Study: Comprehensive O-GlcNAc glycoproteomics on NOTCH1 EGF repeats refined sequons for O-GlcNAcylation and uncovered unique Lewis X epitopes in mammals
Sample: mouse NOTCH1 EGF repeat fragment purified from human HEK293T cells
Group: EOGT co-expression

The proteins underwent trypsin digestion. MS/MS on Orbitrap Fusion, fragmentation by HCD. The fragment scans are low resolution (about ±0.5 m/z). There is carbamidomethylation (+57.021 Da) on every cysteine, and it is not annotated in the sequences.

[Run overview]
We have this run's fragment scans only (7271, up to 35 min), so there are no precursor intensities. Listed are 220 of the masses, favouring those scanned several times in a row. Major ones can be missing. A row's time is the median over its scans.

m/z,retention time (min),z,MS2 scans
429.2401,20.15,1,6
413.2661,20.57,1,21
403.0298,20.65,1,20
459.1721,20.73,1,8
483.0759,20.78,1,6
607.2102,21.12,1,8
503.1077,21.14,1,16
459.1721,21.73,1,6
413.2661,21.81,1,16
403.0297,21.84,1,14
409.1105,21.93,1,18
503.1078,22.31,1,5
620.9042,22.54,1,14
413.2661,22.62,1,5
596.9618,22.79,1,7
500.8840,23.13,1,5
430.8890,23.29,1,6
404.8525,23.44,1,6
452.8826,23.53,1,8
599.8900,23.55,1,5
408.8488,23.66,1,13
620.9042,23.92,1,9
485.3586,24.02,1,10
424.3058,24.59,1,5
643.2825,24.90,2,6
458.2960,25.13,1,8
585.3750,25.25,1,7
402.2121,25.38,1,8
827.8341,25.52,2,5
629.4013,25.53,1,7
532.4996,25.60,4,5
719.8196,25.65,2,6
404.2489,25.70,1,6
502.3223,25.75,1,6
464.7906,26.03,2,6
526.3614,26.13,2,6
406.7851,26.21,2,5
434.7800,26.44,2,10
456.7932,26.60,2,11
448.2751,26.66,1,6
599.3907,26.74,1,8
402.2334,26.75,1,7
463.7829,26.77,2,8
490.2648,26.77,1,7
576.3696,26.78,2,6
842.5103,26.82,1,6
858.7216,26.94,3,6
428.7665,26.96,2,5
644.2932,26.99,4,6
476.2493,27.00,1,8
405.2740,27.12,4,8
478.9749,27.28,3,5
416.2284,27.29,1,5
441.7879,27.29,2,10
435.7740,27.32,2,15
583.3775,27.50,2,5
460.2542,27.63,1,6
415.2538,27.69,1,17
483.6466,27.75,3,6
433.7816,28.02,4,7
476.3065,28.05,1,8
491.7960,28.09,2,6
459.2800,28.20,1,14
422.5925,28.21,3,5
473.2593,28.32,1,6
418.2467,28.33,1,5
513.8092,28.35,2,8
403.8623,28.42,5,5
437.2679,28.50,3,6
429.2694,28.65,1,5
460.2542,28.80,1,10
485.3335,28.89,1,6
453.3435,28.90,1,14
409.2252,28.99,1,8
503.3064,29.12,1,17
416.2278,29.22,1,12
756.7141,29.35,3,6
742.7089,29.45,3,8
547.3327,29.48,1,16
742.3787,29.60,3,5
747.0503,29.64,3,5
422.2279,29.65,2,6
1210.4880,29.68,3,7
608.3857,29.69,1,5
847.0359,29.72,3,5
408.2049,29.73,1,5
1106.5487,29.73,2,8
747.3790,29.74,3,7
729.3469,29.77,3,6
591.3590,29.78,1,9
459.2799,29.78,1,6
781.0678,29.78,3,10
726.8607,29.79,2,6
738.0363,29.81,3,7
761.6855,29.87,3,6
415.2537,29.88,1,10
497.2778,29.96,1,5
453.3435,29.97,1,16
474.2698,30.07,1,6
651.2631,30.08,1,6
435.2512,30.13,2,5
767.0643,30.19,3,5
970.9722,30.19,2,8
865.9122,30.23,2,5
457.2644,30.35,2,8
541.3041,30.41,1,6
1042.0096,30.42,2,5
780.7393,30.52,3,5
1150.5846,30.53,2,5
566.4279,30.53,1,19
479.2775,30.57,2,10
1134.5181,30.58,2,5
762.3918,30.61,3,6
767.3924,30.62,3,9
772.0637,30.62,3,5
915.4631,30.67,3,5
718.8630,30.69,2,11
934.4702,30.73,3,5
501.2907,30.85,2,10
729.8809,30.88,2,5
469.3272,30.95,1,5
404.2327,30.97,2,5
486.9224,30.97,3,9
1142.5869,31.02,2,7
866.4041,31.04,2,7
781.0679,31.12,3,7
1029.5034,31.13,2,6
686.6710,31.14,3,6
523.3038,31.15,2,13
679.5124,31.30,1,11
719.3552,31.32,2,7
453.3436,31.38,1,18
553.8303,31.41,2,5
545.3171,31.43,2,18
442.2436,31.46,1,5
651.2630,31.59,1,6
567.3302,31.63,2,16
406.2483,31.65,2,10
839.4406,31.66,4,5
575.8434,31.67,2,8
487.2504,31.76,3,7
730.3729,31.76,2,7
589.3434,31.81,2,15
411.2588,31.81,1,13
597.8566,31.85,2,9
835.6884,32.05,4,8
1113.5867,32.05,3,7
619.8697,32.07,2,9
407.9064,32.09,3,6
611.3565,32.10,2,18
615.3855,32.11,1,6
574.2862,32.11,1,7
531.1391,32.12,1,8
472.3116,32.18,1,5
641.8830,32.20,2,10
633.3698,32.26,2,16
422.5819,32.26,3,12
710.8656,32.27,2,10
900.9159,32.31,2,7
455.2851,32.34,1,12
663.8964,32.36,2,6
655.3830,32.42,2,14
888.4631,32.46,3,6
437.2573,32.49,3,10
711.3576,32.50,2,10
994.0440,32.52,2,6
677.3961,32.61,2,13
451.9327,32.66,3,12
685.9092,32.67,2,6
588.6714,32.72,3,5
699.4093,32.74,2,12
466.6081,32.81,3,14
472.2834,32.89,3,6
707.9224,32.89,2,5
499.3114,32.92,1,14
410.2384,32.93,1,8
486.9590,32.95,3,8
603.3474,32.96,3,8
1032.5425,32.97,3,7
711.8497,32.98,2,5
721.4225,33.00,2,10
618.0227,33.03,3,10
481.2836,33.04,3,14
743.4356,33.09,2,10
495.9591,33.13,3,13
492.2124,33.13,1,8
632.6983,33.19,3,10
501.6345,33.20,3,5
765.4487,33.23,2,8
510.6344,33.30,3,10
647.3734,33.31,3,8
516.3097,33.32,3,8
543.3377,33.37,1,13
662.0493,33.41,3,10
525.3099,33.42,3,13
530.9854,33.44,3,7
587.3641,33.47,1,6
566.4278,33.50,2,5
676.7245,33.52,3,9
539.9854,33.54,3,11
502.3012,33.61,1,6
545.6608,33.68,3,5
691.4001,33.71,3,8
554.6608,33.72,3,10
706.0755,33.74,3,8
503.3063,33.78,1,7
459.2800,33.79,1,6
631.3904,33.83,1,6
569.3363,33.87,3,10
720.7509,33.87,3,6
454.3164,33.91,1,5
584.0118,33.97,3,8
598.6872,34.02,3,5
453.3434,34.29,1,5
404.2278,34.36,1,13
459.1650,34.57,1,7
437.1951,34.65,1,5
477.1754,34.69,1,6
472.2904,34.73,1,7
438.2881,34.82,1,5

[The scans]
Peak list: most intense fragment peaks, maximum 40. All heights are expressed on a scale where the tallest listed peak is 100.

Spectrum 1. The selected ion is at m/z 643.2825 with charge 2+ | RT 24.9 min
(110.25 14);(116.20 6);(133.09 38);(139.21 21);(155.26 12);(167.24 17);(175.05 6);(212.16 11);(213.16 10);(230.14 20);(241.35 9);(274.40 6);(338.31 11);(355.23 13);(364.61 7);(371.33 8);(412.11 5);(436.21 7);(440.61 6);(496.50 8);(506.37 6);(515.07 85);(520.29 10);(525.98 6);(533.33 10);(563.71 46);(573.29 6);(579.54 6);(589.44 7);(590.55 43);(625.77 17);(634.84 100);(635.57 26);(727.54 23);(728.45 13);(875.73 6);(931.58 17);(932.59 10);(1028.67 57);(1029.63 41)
Fragment matches: [(515.07, "y9++"), (1028.67, "y9"), (563.71, "y10++"), (590.55, "y5"), (1029.63, "y9 iso1"), (133.09, "a1"), (727.54, "y6"), (230.14, "a2"), (931.58, "y8"), (110.25, "imm H"), (355.23, "b3"), (728.45, "y6 iso1"), (338.31, "b3-NH3"), (932.59, "y8 iso1"), (533.33, "y4"), (364.61, "y6++"), (436.21, "y3"), (175.05, "y1"), (573.29, "y5-NH3"), (412.11, "b4")]
Best hit: CPPGFHGPTCR
Confidence: very high, 99%

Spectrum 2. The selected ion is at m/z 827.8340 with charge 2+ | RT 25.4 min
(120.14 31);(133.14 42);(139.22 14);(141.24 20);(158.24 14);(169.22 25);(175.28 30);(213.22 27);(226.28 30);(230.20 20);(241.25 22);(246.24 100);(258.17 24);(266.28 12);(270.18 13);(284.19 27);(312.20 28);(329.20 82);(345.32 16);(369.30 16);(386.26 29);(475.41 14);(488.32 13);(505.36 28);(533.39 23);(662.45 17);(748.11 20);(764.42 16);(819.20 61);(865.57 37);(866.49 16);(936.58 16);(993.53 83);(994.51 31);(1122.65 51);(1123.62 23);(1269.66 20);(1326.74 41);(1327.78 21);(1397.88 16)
Fragment matches: [(246.24, "y2"), (993.53, "y9"), (329.20, "b3"), (819.20, "precursor-H2O++"), (1122.65, "y10"), (133.14, "a1"), (1326.74, "y12"), (865.57, "y7"), (994.51, "y9 iso1"), (120.14, "imm F"), (175.28, "y1"), (386.26, "b4"), (312.20, "b3-NH3"), (505.36, "a5"), (258.17, "b2"), (1123.62, "y10 iso1"), (533.39, "b5"), (1327.78, "y12 iso1"), (1269.66, "y11"), (230.20, "a2"), (748.11, "y14++"), (662.45, "b6"), (764.42, "y6"), (936.58, "y8"), (369.30, "b4-NH3"), (1397.88, "y13"), (866.49, "y7 iso1"), (158.24, "y1-NH3"), (475.41, "y4"), (488.32, "y9-H2O++")]
Best hit: CPAGFEGATCENDAR
Confidence: very high, 99%

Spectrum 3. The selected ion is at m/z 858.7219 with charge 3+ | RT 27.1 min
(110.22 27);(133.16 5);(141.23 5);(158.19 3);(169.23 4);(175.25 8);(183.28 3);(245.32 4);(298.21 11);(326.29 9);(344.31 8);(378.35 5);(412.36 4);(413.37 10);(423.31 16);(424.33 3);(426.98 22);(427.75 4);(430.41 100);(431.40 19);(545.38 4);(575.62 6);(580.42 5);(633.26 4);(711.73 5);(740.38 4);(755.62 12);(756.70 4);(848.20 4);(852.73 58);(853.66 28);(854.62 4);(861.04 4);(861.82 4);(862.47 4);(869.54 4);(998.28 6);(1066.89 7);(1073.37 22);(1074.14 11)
Fragment matches: [(430.41, "y4"), (852.73, "y8"), (110.22, "imm H"), (426.98, "y8++"), (1073.37, "b19++"), (431.40, "y4 iso1"), (755.62, "y7"), (413.37, "y4-NH3"), (326.29, "b4-H2O"), (175.25, "y1"), (344.31, "b4"), (1066.89, "y18++"), (998.28, "y17++"), (580.42, "b6"), (378.35, "y7++"), (141.23, "b2-H2O"), (245.32, "y2-NH3"), (545.38, "y5"), (412.36, "y4-H2O"), (740.38, "b7"), (756.70, "y7 iso1"), (869.54, "b8"), (158.19, "y1-NH3")]
Best hit: GTQGVHCEINVDDCHPPLDPASR
Confidence: very high, 99%

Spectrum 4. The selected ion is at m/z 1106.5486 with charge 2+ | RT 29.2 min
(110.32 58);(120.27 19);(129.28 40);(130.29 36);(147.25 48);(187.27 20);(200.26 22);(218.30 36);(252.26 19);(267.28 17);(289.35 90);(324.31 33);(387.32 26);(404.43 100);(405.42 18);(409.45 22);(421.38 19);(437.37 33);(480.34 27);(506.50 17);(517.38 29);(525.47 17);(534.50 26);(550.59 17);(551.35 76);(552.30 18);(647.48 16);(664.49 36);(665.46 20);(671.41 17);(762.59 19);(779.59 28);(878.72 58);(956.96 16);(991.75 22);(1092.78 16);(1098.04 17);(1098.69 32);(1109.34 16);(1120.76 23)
Fragment matches: [(404.43, "y4"), (289.35, "y3"), (551.35, "b5"), (878.72, "b8"), (110.32, "imm H"), (147.25, "y1"), (129.28, "y1-H2O"), (664.49, "y6 or b6"), (218.30, "y2"), (437.37, "b4"), (517.38, "y5"), (779.59, "b7"), (534.50, "b5-NH3"), (387.32, "y4-NH3"), (1120.76, "b10"), (409.45, "a4"), (200.26, "y2-H2O"), (991.75, "b9"), (762.59, "b7-NH3"), (120.27, "imm F"), (405.42, "y4 iso1"), (552.30, "b5 iso1"), (1092.78, "y10"), (647.48, "b6-NH3 or y6-NH3")]
Best hit: LGEHNIDVLEGNEQFIN[Deamidated]AAK
Confidence: very high, 98%

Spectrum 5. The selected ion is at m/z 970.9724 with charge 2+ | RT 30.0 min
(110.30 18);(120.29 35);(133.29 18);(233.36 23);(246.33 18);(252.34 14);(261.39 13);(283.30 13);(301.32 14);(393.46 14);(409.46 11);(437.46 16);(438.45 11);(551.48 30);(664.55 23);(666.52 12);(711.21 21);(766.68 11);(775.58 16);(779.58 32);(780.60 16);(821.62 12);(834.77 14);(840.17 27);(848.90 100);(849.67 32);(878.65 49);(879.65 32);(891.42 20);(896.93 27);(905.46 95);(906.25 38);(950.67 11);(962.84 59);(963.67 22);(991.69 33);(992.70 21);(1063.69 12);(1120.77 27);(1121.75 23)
Compared with scan 4, this peptide measures about 271.15 Da lighter. Recurring here: scan 4's b4, b5, b7, b8, b9 and b10. Shifted by that mass: that scan's y4 to 133.29 (y1 here), y5 to 246.33 (y2 here).
Fragment matches: [(848.90, "b15++"), (878.65, "b8"), (120.29, "imm F"), (991.69, "b9"), (779.58, "b7"), (879.65, "b8 iso1"), (551.48, "b5"), (1120.77, "b10"), (664.55, "b6"), (1121.75, "b10 iso1"), (711.21, "b13++"), (992.70, "b9 iso1"), (246.33, "y2"), (110.30, "imm H"), (133.29, "y1"), (437.46, "b4"), (780.60, "b7 iso1"), (393.46, "y3"), (283.30, "b3-NH3"), (1063.69, "y9"), (821.62, "y7 or y14++"), (950.67, "y8"), (409.46, "a4")]
Best hit: LGEHNIDVLEGNEQFIN
Confidence: very high, 99%

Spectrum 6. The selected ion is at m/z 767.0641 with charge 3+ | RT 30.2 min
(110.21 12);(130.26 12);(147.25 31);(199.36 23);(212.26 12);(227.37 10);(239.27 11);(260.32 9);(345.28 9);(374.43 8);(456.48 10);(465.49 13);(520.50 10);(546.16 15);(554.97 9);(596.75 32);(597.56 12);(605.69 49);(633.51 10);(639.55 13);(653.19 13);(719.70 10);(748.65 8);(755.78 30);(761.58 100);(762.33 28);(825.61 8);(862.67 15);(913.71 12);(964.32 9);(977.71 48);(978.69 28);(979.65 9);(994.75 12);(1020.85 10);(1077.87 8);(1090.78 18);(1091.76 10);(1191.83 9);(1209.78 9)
Fragment matches: [(605.69, "b11++"), (977.71, "y8"), (596.75, "y10++"), (147.25, "y1"), (978.69, "y8 iso1"), (199.36, "a2"), (1090.78, "y9"), (862.67, "y7"), (546.16, "y9++ or b10-H2O++"), (465.49, "b4"), (110.21, "imm H"), (994.75, "b9"), (130.26, "y1-NH3"), (1091.76, "y9 iso1"), (227.37, "b2"), (520.50, "y4"), (1020.85, "b18++"), (633.51, "y5"), (719.70, "b13++"), (964.32, "b17++"), (1191.83, "y10"), (554.97, "b10++"), (260.32, "y2"), (1209.78, "b11"), (748.65, "y6")]
Best hit: IITHPNFNGNTLDNDIM[Oxidation]LIK
Confidence: very high, 99%

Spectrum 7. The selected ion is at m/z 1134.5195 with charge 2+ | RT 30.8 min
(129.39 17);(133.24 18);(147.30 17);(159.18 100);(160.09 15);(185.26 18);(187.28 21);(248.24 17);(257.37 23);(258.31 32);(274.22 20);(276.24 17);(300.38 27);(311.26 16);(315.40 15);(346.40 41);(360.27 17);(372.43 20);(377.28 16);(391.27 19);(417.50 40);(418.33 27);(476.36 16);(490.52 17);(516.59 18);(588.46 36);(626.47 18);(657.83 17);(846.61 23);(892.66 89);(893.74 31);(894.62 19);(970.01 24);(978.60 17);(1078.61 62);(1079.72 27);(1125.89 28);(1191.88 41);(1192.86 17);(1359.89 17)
Fragment matches: [(159.18, "imm W"), (892.66, "y8"), (1078.61, "y10"), (346.40, "y3"), (1191.88, "y11"), (417.50, "y4"), (588.46, "b6"), (258.31, "y2-NH3"), (893.74, "y8 iso1"), (1125.89, "precursor-H2O++"), (1079.72, "y10 iso1"), (846.61, "b8-NH3"), (257.37, "y2-H2O"), (516.59, "y5"), (147.30, "y1"), (978.60, "b9"), (1192.86, "y11 iso1"), (1359.89, "b13-NH3"), (129.39, "y1-H2O")]
Best hit: SGWTGVN[Deamidated]CDVLSVSCEVAAQK
Confidence: moderate, 80%
Runners-up: anything else (very low, 20%)

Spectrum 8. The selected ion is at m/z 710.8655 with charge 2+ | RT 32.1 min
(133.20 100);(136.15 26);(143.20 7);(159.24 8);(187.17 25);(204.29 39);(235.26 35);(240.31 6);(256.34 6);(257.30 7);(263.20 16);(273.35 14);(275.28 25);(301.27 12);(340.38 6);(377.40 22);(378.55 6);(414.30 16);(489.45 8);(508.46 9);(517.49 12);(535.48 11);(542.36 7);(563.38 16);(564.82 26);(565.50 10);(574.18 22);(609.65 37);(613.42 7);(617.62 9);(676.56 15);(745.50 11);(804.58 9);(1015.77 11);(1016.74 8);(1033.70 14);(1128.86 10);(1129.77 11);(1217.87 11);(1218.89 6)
Fragment matches: [(133.20, "y1"), (204.29, "y2"), (235.26, "a2"), (187.17, "y2-NH3"), (275.28, "y3"), (377.40, "b3"), (563.38, "b4"), (263.20, "b2"), (676.56, "b5"), (1033.70, "b8"), (535.48, "a4"), (1217.87, "b10"), (745.50, "y7"), (1129.77, "b9-NH3"), (617.62, "y6"), (804.58, "b6"), (159.24, "imm W"), (489.45, "y5"), (257.30, "y3-H2O"), (378.55, "b3 iso1"), (1218.89, "b10 iso1")]
Best hit: YVNWIQQTIAAN
Confidence: very high, 99%

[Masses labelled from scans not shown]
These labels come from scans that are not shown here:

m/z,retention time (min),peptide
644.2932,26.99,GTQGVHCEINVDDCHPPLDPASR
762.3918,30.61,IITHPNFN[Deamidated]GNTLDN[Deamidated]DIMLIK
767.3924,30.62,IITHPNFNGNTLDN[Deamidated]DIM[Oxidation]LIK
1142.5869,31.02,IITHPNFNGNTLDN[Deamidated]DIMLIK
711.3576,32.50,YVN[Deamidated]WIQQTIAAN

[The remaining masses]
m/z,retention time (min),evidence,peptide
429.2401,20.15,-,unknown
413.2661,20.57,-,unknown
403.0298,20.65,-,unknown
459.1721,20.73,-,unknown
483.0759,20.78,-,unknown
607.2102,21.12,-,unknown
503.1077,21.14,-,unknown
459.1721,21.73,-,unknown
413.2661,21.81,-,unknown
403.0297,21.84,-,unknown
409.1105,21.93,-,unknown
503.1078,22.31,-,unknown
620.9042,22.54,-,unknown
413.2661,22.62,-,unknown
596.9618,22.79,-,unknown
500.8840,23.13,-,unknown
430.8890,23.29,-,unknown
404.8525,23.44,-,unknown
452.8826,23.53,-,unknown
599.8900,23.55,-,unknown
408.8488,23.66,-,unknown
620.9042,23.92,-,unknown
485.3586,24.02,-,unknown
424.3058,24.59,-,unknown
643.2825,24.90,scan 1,CPPGFHGPTCR
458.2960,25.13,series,"likely an ethoxylated polymer, one of a series 44.026 Da apart in neutral mass"
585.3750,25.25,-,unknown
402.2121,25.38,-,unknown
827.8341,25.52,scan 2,CPAGFEGATCENDAR
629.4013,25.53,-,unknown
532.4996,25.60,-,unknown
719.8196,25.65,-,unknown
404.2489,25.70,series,"likely an ethoxylated polymer, one of a series 44.026 Da apart in neutral mass"
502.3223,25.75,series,"likely an ethoxylated polymer, one of a series 44.026 Da apart in neutral mass"
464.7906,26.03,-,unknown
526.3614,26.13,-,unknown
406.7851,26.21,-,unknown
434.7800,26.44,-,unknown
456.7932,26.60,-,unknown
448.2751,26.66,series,"likely an ethoxylated polymer, one of a series 44.026 Da apart in neutral mass"
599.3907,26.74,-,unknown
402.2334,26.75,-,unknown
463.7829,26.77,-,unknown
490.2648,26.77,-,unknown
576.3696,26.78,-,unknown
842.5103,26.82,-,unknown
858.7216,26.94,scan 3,GTQGVHCEINVDDCHPPLDPASR
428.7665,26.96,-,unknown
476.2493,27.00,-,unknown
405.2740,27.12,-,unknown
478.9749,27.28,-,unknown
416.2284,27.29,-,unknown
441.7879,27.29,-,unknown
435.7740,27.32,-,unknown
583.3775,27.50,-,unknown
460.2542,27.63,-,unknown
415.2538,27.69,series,"likely an ethoxylated polymer, one of a series 44.026 Da apart in neutral mass"
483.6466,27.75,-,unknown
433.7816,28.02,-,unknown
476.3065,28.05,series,"likely an ethoxylated polymer, one of a series 44.026 Da apart in neutral mass"
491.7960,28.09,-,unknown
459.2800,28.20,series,"likely an ethoxylated polymer, one of a series 44.026 Da apart in neutral mass"
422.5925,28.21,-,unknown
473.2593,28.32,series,"likely an ethoxylated polymer, one of a series 44.026 Da apart in neutral mass"
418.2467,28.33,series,"likely an ethoxylated polymer, one of a series 44.026 Da apart in neutral mass"
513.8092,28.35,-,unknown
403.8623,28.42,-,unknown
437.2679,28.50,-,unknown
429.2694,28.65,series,"likely an ethoxylated polymer, one of a series 44.026 Da apart in neutral mass"
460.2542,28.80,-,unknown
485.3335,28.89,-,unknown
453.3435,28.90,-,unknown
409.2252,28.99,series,"likely an ethoxylated polymer, one of a series 44.026 Da apart in neutral mass"
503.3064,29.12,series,"likely an ethoxylated polymer, one of a series 44.026 Da apart in neutral mass"
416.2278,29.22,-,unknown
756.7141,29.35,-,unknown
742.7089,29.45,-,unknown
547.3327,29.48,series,"likely an ethoxylated polymer, one of a series 44.026 Da apart in neutral mass"
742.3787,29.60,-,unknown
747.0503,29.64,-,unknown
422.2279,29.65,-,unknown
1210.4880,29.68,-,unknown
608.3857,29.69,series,"likely an ethoxylated polymer, one of a series 44.026 Da apart in neutral mass"
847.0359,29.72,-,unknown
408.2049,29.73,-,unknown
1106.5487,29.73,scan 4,LGEHNIDVLEGNEQFIN[Deamidated]AAK
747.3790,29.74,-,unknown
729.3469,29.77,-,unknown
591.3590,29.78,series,"likely an ethoxylated polymer, one of a series 44.026 Da apart in neutral mass"
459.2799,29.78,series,"likely an ethoxylated polymer, one of a series 44.026 Da apart in neutral mass"
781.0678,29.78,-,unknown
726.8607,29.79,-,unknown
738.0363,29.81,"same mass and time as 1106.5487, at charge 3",LGEHNIDVLEGNEQFIN[Deamidated]AAK
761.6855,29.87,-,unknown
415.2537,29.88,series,"likely an ethoxylated polymer, one of a series 44.026 Da apart in neutral mass"
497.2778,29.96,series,"likely an ethoxylated polymer, one of a series 44.026 Da apart in neutral mass"
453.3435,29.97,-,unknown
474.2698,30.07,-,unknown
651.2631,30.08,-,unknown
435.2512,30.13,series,"likely an ethoxylated polymer, one of a series 44.026 Da apart in neutral mass"
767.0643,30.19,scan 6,IITHPNFNGNTLDNDIM[Oxidation]LIK
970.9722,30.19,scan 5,LGEHNIDVLEGNEQFIN
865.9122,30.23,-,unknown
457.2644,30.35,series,"likely an ethoxylated polymer, one of a series 44.026 Da apart in neutral mass"
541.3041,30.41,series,"likely an ethoxylated polymer, one of a series 44.026 Da apart in neutral mass"
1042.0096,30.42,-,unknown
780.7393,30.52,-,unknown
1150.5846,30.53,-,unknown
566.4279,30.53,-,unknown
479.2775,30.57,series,"likely an ethoxylated polymer, one of a series 44.026 Da apart in neutral mass"
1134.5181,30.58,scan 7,SGWTGVN[Deamidated]CDVLSVSCEVAAQK (uncertain)
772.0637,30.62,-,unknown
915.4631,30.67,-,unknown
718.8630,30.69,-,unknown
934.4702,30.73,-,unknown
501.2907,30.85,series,"likely an ethoxylated polymer, one of a series 44.026 Da apart in neutral mass"
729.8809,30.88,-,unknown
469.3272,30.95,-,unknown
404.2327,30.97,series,"likely an ethoxylated polymer, one of a series 44.026 Da apart in neutral mass"
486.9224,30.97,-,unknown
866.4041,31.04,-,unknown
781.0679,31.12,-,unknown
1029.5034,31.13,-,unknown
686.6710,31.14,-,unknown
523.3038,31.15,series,"likely an ethoxylated polymer, one of a series 44.026 Da apart in neutral mass"
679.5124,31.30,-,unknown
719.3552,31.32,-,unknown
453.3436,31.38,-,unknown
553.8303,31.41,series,"likely an ethoxylated polymer, one of a series 44.026 Da apart in neutral mass"
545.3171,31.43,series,"likely an ethoxylated polymer, one of a series 44.026 Da apart in neutral mass"
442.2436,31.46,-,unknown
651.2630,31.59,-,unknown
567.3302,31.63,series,"likely an ethoxylated polymer, one of a series 44.026 Da apart in neutral mass"
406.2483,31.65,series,"likely an ethoxylated polymer, one of a series 44.026 Da apart in neutral mass"
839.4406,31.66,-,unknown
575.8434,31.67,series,"likely an ethoxylated polymer, one of a series 44.026 Da apart in neutral mass"
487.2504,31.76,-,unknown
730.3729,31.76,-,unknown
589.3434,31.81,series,"likely an ethoxylated polymer, one of a series 44.026 Da apart in neutral mass"
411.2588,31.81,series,"likely an ethoxylated polymer, one of a series 44.026 Da apart in neutral mass"
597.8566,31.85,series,"likely an ethoxylated polymer, one of a series 44.026 Da apart in neutral mass"
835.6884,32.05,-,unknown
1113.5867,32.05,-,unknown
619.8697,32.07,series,"likely an ethoxylated polymer, one of a series 44.026 Da apart in neutral mass"
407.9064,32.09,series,"likely an ethoxylated polymer, one of a series 44.026 Da apart in neutral mass"
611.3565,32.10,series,"likely an ethoxylated polymer, one of a series 44.026 Da apart in neutral mass"
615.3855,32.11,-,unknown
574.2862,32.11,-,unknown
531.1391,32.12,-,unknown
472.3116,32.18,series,"likely an ethoxylated polymer, one of a series 44.026 Da apart in neutral mass"
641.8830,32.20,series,"likely an ethoxylated polymer, one of a series 44.026 Da apart in neutral mass"
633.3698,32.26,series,"likely an ethoxylated polymer, one of a series 44.026 Da apart in neutral mass"
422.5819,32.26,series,"likely an ethoxylated polymer, one of a series 44.026 Da apart in neutral mass"
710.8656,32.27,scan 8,YVNWIQQTIAAN
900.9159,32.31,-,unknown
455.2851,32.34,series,"likely an ethoxylated polymer, one of a series 44.026 Da apart in neutral mass"
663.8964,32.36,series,"likely an ethoxylated polymer, one of a series 44.026 Da apart in neutral mass"
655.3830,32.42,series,"likely an ethoxylated polymer, one of a series 44.026 Da apart in neutral mass"
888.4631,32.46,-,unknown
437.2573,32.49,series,"likely an ethoxylated polymer, one of a series 44.026 Da apart in neutral mass"
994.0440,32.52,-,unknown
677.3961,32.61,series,"likely an ethoxylated polymer, one of a series 44.026 Da apart in neutral mass"
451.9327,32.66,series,"likely an ethoxylated polymer, one of a series 44.026 Da apart in neutral mass"
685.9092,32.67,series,"likely an ethoxylated polymer, one of a series 44.026 Da apart in neutral mass"
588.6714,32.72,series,"likely an ethoxylated polymer, one of a series 44.026 Da apart in neutral mass"
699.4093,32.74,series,"likely an ethoxylated polymer, one of a series 44.026 Da apart in neutral mass"
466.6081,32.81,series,"likely an ethoxylated polymer, one of a series 44.026 Da apart in neutral mass"
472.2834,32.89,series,"likely an ethoxylated polymer, one of a series 44.026 Da apart in neutral mass"
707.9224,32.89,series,"likely an ethoxylated polymer, one of a series 44.026 Da apart in neutral mass"
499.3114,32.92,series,"likely an ethoxylated polymer, one of a series 44.026 Da apart in neutral mass"
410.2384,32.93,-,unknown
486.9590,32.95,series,"likely an ethoxylated polymer, one of a series 44.026 Da apart in neutral mass"
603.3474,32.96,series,"likely an ethoxylated polymer, one of a series 44.026 Da apart in neutral mass"
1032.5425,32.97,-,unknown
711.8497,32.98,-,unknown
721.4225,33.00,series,"likely an ethoxylated polymer, one of a series 44.026 Da apart in neutral mass"
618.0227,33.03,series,"likely an ethoxylated polymer, one of a series 44.026 Da apart in neutral mass"
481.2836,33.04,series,"likely an ethoxylated polymer, one of a series 44.026 Da apart in neutral mass"
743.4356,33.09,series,"likely an ethoxylated polymer, one of a series 44.026 Da apart in neutral mass"
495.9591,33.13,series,"likely an ethoxylated polymer, one of a series 44.026 Da apart in neutral mass"
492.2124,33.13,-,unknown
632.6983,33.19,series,"likely an ethoxylated polymer, one of a series 44.026 Da apart in neutral mass"
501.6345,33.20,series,"likely an ethoxylated polymer, one of a series 44.026 Da apart in neutral mass"
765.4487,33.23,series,"likely an ethoxylated polymer, one of a series 44.026 Da apart in neutral mass"
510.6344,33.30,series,"likely an ethoxylated polymer, one of a series 44.026 Da apart in neutral mass"
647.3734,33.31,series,"likely an ethoxylated polymer, one of a series 44.026 Da apart in neutral mass"
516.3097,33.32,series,"likely an ethoxylated polymer, one of a series 44.026 Da apart in neutral mass"
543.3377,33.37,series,"likely an ethoxylated polymer, one of a series 44.026 Da apart in neutral mass"
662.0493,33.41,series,"likely an ethoxylated polymer, one of a series 44.026 Da apart in neutral mass"
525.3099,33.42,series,"likely an ethoxylated polymer, one of a series 44.026 Da apart in neutral mass"
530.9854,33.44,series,"likely an ethoxylated polymer, one of a series 44.026 Da apart in neutral mass"
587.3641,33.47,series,"likely an ethoxylated polymer, one of a series 44.026 Da apart in neutral mass"
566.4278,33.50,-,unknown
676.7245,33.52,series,"likely an ethoxylated polymer, one of a series 44.026 Da apart in neutral mass"
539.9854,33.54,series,"likely an ethoxylated polymer, one of a series 44.026 Da apart in neutral mass"
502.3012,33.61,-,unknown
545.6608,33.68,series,"likely an ethoxylated polymer, one of a series 44.026 Da apart in neutral mass"
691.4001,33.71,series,"likely an ethoxylated polymer, one of a series 44.026 Da apart in neutral mass"
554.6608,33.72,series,"likely an ethoxylated polymer, one of a series 44.026 Da apart in neutral mass"
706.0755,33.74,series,"likely an ethoxylated polymer, one of a series 44.026 Da apart in neutral mass"
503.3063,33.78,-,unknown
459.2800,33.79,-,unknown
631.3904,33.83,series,"likely an ethoxylated polymer, one of a series 44.026 Da apart in neutral mass"
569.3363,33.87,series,"likely an ethoxylated polymer, one of a series 44.026 Da apart in neutral mass"
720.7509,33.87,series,"likely an ethoxylated polymer, one of a series 44.026 Da apart in neutral mass"
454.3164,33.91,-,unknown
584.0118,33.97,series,"likely an ethoxylated polymer, one of a series 44.026 Da apart in neutral mass"
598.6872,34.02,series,"likely an ethoxylated polymer, one of a series 44.026 Da apart in neutral mass"
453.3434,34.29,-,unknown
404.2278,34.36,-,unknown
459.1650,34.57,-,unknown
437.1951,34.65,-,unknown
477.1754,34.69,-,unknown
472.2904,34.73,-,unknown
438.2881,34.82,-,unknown